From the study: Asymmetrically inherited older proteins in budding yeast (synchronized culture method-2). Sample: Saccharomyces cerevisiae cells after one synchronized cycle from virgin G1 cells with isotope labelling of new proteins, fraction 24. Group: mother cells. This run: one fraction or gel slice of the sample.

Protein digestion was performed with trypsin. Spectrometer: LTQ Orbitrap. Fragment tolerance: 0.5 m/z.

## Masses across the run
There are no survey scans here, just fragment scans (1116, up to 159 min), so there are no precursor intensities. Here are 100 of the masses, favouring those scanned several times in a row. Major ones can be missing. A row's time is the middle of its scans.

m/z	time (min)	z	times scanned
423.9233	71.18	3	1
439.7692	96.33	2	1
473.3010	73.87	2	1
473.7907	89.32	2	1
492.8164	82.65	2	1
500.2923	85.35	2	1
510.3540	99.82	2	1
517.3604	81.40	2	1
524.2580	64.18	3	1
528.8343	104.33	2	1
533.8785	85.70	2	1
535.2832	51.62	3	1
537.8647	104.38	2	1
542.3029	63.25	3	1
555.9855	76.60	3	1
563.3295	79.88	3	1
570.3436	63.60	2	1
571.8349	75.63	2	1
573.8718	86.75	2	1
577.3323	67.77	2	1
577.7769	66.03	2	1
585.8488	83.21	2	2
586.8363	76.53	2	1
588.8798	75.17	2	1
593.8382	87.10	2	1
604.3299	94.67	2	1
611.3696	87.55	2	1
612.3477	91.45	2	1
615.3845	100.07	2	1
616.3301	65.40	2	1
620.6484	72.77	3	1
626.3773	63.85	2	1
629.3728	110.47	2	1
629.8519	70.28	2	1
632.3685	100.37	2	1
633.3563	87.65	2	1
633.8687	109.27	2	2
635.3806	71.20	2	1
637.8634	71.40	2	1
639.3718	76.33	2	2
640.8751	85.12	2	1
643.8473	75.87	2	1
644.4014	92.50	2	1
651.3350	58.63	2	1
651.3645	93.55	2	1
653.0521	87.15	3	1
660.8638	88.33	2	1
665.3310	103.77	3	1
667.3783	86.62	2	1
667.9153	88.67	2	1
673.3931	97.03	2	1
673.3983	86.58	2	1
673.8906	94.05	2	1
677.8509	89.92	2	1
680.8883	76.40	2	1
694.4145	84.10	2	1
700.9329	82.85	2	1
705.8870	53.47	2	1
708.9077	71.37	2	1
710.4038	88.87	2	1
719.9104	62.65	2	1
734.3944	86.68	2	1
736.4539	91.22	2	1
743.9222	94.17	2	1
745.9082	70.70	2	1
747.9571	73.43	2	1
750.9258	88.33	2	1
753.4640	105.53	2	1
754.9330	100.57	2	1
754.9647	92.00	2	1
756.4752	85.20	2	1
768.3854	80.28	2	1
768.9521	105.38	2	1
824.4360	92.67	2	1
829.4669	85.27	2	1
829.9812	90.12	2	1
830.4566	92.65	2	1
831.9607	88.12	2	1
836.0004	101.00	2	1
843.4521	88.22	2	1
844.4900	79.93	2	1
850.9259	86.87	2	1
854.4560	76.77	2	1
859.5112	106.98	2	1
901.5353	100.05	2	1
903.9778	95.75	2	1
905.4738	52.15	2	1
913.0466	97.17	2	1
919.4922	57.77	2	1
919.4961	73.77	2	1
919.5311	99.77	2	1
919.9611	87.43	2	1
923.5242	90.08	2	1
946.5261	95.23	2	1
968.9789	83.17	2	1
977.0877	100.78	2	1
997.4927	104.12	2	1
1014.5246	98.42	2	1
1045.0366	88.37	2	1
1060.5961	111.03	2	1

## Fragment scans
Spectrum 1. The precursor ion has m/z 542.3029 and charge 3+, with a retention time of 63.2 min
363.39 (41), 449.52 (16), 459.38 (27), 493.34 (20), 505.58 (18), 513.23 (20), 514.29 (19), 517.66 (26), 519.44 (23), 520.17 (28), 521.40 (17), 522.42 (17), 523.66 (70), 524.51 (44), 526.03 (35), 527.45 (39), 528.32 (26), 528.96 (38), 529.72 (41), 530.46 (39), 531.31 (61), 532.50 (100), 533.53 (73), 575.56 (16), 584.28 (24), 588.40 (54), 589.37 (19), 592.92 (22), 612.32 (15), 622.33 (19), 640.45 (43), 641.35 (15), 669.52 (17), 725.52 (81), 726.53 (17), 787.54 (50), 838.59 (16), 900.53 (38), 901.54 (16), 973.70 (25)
Matched peaks:
- y4, 459.38
- y5, 588.40
- y6, 725.52
- y6++, 363.39
- y7, 838.59
- y8++, 493.34
- b6, 640.45
- b7, 787.54
- b8, 900.53
- b9++, 519.44
- b12++, 669.52
- y5 13C, 589.37
- b6 13C, 641.35
- y6 13C, 726.53
- b8 13C, 901.54
Candidate: RVPSTVFIHENGIR
P(correct): 99%

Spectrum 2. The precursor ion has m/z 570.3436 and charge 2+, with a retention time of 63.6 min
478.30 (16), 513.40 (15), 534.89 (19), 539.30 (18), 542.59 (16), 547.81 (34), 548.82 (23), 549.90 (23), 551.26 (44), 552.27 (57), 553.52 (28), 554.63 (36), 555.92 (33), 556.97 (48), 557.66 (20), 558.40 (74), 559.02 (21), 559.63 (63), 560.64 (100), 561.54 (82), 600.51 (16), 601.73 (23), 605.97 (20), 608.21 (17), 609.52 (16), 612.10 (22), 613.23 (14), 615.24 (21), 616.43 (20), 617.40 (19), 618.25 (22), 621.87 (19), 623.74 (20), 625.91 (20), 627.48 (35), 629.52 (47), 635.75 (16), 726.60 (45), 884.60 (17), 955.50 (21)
Matched peaks:
- y6, 627.48
- y7, 726.60
- y9, 884.60
- y10, 955.50
- y11++, 534.89
- y5 or b6, 513.40
Candidate: AIASAVNPVAVK
P(correct): 99%

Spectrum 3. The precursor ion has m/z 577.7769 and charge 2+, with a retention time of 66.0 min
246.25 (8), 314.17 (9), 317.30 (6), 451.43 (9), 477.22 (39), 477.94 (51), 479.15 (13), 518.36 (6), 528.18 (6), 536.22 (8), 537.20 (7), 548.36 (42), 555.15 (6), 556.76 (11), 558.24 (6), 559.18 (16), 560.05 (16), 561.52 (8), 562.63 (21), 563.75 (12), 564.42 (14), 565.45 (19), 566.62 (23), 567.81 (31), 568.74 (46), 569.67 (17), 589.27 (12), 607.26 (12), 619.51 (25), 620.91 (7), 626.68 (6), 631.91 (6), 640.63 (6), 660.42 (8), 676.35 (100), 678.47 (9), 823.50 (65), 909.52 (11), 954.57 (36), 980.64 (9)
Matched peaks:
- y2, 246.25
- y3, 317.30
- y4, 477.22
- y5, 548.36
- y6, 619.51
- y7, 676.35
- y8, 823.50
- y9, 954.57
- y9++, 477.94
- b5, 536.22
- b6, 607.26
- b7, 678.47
- b9, 909.52
- b10, 980.64
- b3-H2O, 314.17
- b5-H2O, 518.36
- b6-H2O, 589.27
- b7-H2O, 660.42
- a4, 451.43
- p-H2O++, 568.74
Candidate: VTMFGAAC[Carbamidomethyl]AAR
P(correct): 99%

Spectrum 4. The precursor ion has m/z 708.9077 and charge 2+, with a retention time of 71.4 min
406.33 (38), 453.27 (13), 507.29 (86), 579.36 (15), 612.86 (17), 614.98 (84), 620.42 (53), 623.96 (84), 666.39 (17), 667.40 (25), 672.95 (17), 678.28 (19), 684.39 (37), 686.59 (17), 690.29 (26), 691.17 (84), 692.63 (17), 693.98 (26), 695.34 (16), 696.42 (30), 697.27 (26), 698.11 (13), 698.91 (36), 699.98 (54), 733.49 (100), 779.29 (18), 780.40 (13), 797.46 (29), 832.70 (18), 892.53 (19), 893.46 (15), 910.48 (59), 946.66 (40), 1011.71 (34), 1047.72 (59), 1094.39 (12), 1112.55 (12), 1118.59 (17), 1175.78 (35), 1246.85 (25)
Matched peaks:
- y4, 406.33
- y5, 507.29
- y6, 620.42
- y7, 733.49
- y8, 832.70
- y9, 946.66
- y10, 1047.72
- y11, 1118.59
- y12, 1175.78
- y13, 1246.85
- y13++, 623.96
- b8, 684.39
- b9, 797.46
- b10, 910.48
- b11, 1011.71
- b12, 1112.55
- b6-H2O, 453.27
- b8-H2O, 666.39
- b8-NH3, 667.40
- b10-H2O, 892.53
- p-H2O++, 699.98
Candidate: AVAGATNVLITTASK
P(correct): 99%

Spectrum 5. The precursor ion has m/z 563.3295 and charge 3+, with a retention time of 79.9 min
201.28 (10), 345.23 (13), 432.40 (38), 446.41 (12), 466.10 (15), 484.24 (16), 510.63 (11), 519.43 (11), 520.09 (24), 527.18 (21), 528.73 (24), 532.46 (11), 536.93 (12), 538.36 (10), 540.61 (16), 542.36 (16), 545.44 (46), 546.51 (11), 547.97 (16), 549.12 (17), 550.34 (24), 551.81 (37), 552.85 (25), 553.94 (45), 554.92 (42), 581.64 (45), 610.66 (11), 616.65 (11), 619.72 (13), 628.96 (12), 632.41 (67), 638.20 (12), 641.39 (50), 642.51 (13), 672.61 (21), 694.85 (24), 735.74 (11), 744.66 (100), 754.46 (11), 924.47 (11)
Matched peaks:
- y3, 345.23
- y4, 432.40
- y5, 545.44
- y6, 632.41
- y12++, 581.64
- y13++, 638.20
- y14++, 694.85
- y15++, 744.66
- b2, 201.28
- b7, 641.39
- b14++, 672.61
- b13++ or y13-H2O++, 628.96
- y5 13C, 546.51
- b7 13C, 642.51
Candidate: SLVNLGGSKSISISVAR
P(correct): 99%

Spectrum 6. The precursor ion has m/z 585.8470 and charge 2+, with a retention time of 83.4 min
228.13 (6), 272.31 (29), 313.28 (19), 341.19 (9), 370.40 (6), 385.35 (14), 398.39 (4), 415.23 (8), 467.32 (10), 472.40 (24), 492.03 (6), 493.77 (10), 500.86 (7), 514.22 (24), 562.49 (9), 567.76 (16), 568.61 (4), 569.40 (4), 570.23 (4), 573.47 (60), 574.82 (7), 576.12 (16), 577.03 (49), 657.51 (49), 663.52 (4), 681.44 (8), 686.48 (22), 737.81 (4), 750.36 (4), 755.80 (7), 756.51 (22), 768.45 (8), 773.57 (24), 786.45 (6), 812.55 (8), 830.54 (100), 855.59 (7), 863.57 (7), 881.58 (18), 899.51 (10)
Matched peaks:
- y2, 272.31
- y3, 385.35
- y4, 472.40
- y5, 573.47
- y6, 686.48
- y7, 773.57
- y8, 830.54
- y10++, 500.86
- b3, 228.13
- b4, 341.19
- b5, 398.39
- b9, 786.45
- b10, 899.51
- y7-NH3, 756.51
- y8-H2O, 812.55
- b6-H2O, 467.32
- b8-H2O, 681.44
- b9-H2O, 768.45
- b10-H2O, 881.58
- a4, 313.28
- a5, 370.40
- p-H2O++, 577.03
Candidate: LGGIGSLTSLPR
P(correct): 99%

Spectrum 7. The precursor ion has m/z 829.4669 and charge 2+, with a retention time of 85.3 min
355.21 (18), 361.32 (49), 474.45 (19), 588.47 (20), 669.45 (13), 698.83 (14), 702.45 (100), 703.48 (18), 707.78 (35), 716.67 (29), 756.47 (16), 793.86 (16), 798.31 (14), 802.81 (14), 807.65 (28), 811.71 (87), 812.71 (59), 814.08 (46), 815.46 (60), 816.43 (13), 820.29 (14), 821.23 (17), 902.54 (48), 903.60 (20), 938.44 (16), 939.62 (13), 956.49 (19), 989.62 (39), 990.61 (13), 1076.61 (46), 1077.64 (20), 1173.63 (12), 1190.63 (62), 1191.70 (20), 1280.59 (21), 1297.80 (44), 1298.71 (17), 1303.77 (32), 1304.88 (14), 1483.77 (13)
Matched peaks:
- y3, 361.32
- y4, 474.45
- y5, 588.47
- y6, 702.45
- y7, 815.46
- y8, 902.54
- y9, 989.62
- y10, 1076.61
- y11, 1190.63
- y12, 1303.77
- y13++, 716.67
- b3, 355.21
- b6, 669.45
- b7, 756.47
- b9, 956.49
- b12, 1297.80
- b14, 1483.77
- y11-NH3, 1173.63
- p-H2O++, 820.29
- y6 13C, 703.48
- y7 13C, 816.43
- y8 13C, 903.60
- y9 13C, 990.61
- y10 13C, 1077.64
- y11 13C, 1191.70
- b12 13C, 1298.71
- y12 13C, 1304.88
Candidate: LLQINSSSINNLSVR
P(correct): 99%

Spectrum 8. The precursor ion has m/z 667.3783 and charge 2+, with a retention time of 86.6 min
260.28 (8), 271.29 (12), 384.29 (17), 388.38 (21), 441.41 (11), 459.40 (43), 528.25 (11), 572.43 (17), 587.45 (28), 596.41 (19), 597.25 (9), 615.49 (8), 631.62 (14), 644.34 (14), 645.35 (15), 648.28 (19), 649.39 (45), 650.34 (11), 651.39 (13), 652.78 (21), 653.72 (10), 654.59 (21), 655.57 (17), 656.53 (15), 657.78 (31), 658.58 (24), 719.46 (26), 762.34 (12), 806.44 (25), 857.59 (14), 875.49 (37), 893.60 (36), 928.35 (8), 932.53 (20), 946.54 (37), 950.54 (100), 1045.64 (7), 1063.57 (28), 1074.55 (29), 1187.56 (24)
Matched peaks:
- y2, 260.28
- y3, 388.38
- y4, 459.40
- y5, 572.43
- y6, 719.46
- y7, 806.44
- y8, 893.60
- y9, 950.54
- y10, 1063.57
- y11++, 596.41
- b3, 271.29
- b4, 384.29
- b6, 528.25
- b7, 615.49
- b8, 762.34
- b9, 875.49
- b10, 946.54
- b11, 1074.55
- b12, 1187.56
- y9-H2O, 932.53
- y10-H2O, 1045.64
- b5 or y4-H2O, 441.41
Candidate: AAQLGSSFIAQLK
P(correct): 99%

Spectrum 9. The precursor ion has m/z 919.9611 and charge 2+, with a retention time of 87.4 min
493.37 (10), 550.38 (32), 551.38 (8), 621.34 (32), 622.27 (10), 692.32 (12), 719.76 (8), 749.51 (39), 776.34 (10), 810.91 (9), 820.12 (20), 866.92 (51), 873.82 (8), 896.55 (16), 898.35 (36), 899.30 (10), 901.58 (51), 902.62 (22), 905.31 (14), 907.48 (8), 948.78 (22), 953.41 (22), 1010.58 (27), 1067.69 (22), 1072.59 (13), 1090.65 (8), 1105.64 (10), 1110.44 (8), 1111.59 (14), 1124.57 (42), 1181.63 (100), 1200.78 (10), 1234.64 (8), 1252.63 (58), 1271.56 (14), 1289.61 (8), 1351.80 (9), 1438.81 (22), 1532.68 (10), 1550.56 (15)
Matched peaks:
- y5, 493.37
- y6, 550.38
- y7, 621.34
- y8, 692.32
- y9, 749.51
- y10, 896.55
- y11, 953.41
- y12, 1010.58
- y13, 1067.69
- y14, 1124.57
- y15, 1181.63
- y16, 1252.63
- y17, 1351.80
- y18, 1438.81
- y18++, 719.76
- y20++, 820.12
- b13, 1090.65
- b16, 1289.61
- y16-H2O, 1234.64
- b13-H2O, 1072.59
- y6 13C, 551.38
- y7 13C, 622.27
Candidate: SISISVAGGGGGFGAAGGFGGR
P(correct): 99%

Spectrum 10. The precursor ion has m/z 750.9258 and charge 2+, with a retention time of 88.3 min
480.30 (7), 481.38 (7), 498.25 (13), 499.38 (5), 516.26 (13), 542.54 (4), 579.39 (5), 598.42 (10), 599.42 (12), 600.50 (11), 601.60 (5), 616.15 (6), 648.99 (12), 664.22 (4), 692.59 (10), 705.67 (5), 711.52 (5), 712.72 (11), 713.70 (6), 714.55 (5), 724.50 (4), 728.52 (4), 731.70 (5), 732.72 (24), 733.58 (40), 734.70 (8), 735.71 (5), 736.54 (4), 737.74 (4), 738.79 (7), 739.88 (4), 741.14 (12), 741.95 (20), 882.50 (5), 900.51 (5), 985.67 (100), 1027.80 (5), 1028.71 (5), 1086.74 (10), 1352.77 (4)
Matched peaks:
- y5, 579.39
- y6, 692.59
- y9, 985.67
- y10, 1086.74
- b5, 516.26
- y12-H2O++, 648.99
- b5-H2O, 498.25
- p-H2O++, 741.95
Candidate: VSNNTPPVLFATLK
P(correct): 90%

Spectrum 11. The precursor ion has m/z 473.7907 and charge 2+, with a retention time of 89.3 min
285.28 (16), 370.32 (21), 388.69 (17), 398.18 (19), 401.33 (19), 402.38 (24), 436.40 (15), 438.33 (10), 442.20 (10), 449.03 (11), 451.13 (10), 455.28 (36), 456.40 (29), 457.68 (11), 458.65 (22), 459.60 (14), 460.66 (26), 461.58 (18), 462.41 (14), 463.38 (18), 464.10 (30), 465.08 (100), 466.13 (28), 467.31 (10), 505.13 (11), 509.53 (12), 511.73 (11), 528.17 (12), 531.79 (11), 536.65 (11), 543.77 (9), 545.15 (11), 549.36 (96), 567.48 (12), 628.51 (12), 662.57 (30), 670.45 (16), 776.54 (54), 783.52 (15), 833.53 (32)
Matched peaks:
- y4, 402.38
- y5, 549.36
- y6, 662.57
- y7, 776.54
- y8, 833.53
- b3, 285.28
- b7-NH3, 670.45
- b8-NH3, 783.52
- a4, 370.32
- p-H2O++, 465.08
Candidate: LGNLFAALK
P(correct): 99%

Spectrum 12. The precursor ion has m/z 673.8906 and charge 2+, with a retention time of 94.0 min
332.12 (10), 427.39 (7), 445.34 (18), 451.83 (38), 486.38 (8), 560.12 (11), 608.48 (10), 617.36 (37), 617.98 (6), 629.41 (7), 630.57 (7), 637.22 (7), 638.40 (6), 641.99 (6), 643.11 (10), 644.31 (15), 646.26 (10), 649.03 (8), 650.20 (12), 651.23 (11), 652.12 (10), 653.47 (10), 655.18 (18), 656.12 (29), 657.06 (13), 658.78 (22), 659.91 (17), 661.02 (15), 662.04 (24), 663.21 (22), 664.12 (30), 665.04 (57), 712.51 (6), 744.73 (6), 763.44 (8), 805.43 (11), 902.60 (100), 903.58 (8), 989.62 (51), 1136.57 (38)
Matched peaks:
- y7, 805.43
- y8, 902.60
- y8++, 451.83
- y9, 989.62
- y10, 1136.57
- y11++, 617.36
- b4, 445.34
- y9-H2O++, 486.38
- y11-H2O++, 608.48
- b4-H2O, 427.39
- a7, 712.51
- p-H2O++, 665.04
- y8 13C, 903.58
Candidate: LPFSPPTTVFIK
P(correct): 90%

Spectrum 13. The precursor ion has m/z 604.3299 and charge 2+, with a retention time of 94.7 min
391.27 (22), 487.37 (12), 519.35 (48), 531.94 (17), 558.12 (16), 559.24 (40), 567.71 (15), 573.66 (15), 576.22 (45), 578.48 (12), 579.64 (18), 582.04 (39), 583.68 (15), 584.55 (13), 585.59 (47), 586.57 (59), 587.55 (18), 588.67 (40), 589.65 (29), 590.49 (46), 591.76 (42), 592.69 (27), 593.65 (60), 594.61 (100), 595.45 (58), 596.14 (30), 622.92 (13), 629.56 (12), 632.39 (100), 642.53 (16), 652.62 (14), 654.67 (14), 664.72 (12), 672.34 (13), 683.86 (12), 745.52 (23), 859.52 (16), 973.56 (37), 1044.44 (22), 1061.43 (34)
Matched peaks:
- y3, 391.27
- y4, 519.35
- y5, 632.39
- y6, 745.52
- y7, 859.52
- y8, 973.56
- y8++, 487.37
- b5, 576.22
- b9, 1061.43
- b5-NH3, 559.24
- b6-NH3, 672.34
- b9-NH3, 1044.44
Candidate: FSNNILQMLK
P(correct): 99%

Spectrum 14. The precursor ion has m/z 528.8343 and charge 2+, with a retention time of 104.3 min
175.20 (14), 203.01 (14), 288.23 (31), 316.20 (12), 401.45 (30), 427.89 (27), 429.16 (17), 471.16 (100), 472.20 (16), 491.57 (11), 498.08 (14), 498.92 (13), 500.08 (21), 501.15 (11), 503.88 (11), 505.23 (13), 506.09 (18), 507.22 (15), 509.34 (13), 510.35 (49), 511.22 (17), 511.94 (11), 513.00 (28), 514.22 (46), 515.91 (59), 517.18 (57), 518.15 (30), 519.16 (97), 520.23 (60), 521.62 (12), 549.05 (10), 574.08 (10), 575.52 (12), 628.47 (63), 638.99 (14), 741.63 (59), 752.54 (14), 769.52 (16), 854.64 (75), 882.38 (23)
Matched peaks:
- y3, 401.45
- y4, 514.22
- y5, 628.47
- y6, 741.63
- y7, 854.64
- y7++, 427.89
- b2, 203.01
- b3, 316.20
- b4, 429.16
- b7, 769.52
- b8, 882.38
- b7-NH3, 752.54
- y1 or a2, 175.20
- y2 or a3, 288.23
Candidate: AMLINLILR
P(correct): 99%

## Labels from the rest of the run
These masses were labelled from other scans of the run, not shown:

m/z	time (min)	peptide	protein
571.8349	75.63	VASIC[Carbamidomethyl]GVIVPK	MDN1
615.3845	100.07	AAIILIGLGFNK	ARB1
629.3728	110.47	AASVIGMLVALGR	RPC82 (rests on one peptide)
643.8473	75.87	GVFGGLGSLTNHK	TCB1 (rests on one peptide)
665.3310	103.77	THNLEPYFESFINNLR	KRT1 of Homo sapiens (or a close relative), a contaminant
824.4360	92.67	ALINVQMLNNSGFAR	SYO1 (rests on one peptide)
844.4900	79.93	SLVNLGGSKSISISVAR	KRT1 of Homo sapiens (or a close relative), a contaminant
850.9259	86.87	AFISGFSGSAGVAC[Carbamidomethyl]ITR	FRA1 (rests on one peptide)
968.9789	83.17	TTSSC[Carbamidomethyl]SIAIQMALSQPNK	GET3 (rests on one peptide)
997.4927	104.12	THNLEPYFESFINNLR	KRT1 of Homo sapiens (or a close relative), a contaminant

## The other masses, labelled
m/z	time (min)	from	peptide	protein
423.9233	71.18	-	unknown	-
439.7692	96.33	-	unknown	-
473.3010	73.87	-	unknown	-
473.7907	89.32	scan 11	LGNLFAALK	CLU1
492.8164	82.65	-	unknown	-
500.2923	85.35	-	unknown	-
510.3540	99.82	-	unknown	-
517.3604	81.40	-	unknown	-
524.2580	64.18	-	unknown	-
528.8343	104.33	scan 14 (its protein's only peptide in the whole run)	AMLINLILR	RPN3 (rests on one peptide)
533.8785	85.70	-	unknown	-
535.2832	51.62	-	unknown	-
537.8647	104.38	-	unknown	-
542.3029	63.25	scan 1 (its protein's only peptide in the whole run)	RVPSTVFIHENGIR	SPT16 (rests on one peptide)
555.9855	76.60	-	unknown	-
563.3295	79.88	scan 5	SLVNLGGSKSISISVAR	KRT1 of Homo sapiens (or a close relative), a contaminant
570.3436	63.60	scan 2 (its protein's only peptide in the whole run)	AIASAVNPVAVK	HEF3 (rests on one peptide)
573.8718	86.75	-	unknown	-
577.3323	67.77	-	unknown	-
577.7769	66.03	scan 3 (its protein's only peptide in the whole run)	VTMFGAAC[Carbamidomethyl]AAR	APE2 (rests on one peptide)
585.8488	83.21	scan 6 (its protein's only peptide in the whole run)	LGGIGSLTSLPR	CAT2 (rests on one peptide)
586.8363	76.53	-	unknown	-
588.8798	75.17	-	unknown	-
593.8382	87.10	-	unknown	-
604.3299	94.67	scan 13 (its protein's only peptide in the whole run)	FSNNILQMLK	SEC18 (rests on one peptide)
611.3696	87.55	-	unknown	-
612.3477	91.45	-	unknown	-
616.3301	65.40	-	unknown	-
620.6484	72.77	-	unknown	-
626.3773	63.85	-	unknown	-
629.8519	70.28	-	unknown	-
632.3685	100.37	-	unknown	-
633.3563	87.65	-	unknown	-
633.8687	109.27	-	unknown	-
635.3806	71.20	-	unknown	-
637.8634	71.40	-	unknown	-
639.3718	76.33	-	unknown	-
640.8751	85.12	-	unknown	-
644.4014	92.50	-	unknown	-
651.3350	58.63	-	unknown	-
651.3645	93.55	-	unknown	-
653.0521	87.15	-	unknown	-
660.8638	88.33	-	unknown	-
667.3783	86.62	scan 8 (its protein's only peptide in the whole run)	AAQLGSSFIAQLK	CAR2 (rests on one peptide)
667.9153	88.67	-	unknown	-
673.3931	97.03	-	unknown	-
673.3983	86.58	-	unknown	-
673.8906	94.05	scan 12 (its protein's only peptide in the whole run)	LPFSPPTTVFIK	ENP1 (rests on one peptide)
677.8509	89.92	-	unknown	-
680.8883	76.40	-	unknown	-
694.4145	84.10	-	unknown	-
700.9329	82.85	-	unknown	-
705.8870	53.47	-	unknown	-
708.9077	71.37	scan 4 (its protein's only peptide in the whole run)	AVAGATNVLITTASK	SLA2 (rests on one peptide)
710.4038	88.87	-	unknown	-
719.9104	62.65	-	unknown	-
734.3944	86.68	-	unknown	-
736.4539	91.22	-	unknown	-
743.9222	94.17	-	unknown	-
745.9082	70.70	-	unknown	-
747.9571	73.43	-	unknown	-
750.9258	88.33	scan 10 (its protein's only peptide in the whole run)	VSNNTPPVLFATLK	ARC40 (rests on one peptide)
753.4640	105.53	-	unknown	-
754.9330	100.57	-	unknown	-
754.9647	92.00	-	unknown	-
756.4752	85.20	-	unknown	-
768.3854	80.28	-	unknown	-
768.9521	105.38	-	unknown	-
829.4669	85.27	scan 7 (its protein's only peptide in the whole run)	LLQINSSSINNLSVR	SFB3 (rests on one peptide)
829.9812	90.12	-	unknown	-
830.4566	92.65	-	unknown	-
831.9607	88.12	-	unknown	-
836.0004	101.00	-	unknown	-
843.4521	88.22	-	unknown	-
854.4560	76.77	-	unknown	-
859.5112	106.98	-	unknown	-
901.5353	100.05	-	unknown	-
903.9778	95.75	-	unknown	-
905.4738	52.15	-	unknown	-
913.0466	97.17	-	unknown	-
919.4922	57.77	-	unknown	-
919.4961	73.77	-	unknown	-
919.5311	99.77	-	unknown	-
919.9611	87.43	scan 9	SISISVAGGGGGFGAAGGFGGR	KRT2 of Homo sapiens (or a close relative), a contaminant
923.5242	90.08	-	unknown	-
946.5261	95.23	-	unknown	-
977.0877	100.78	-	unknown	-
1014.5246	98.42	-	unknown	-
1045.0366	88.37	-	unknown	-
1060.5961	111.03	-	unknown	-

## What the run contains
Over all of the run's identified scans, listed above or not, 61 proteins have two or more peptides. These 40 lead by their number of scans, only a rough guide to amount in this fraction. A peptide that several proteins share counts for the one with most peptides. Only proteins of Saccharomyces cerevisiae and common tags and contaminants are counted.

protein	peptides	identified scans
Keratin, type I cytoskeletal 10 (KRT10, P13645, Homo sapiens), a common contaminant	8	14
Keratin, type II cytoskeletal 1 (KRT1, P04264, Homo sapiens), a common contaminant	11	13
Enolase 2 (ENO2, P00925)	2	13
Keratin, type II cytoskeletal 2 epidermal (KRT2, P35908, Homo sapiens), a common contaminant	6	6
Fatty acid synthase subunit alpha (FAS2, P19097)	5	6
Large ribosomal subunit protein uL11A (RPL12A, P0CX53)	3	5
Large ribosomal subunit protein eL19A (RPL19A, P0CX82)	2	5
Putative proline--tRNA ligase YHR020W (YHR020W, P38708)	4	4
Multifunctional protein URA2 (URA2, P07259)	4	4
Acetyl-CoA carboxylase (ACC1, Q00955)	3	4
Non-selective voltage-gated ion channel 1 (POR1, P04840)	3	4
Keratin, type I cytoskeletal 9 (KRT9, P35527, Homo sapiens), a common contaminant	3	4
Large ribosomal subunit protein uL4A (RPL4A, P10664) (or a close relative)	2	4
Midasin (MDN1, Q12019)	3	3
ATP-dependent RNA helicase DED1 (DED1, P06634)	3	3
Hexokinase-2 (HXK2, P04807)	3	3
Mitochondrial phosphate carrier protein (MIR1, P23641)	3	3
NADPH--cytochrome P450 reductase (NCP1, P16603)	3	3
Fatty acid synthase subunit beta (FAS1, P07149)	3	3
Trypsin (P00761, Sus scrofa), a common contaminant	3	3
6-phosphogluconate dehydrogenase, decarboxylating 1 (GND1, P38720) (or a close relative)	2	3
Protein SDA1 (SDA1, P53313)	2	3
ATP-dependent RNA helicase eIF4A (TIF1, P10081)	2	3
ATP-dependent 6-phosphofructokinase subunit alpha (PFK1, P16861)	2	3
Large ribosomal subunit protein eL24A (RPL24A, P04449) (or a close relative)	2	3
ATP-dependent RNA helicase DHH1 (DHH1, P39517)	2	2
NADPH-dependent aldose reductase GRE3 (GRE3, P38715)	2	2
Nucleoside diphosphate kinase (YNK1, P36010)	2	2
Small ribosomal subunit protein uS17A (RPS11A, P0CX47)	2	2
Small ribosomal subunit protein uS2B (RPS0B, P46654) (or a close relative)	2	2
Alpha,alpha-trehalose-phosphate synthase [UDP-forming] 56 kDa subunit (TPS1, Q00764)	2	2
Transposon Ty1-DR6 Gag-Pol polyprotein (TY1B-DR6, P0C2I3) (or a close relative)	2	2
Large ribosomal subunit protein uL2B (RPL2B, P0CX46)	2	2
FK506-binding protein 1 (FPR1, P20081)	2	2
Ribosome biogenesis protein MAK21 (MAK21, Q12176)	2	2
Obg-like ATPase 1 (OLA1, P38219)	2	2
Protein transport protein SEC31 (SEC31, P38968)	2	2
ADP-ribosylation factor 1 (ARF1, P11076)	2	2
Heat shock protein 104 (HSP104, P31539)	2	2
Catabolic L-serine/threonine dehydratase (CHA1, P25379)	2	2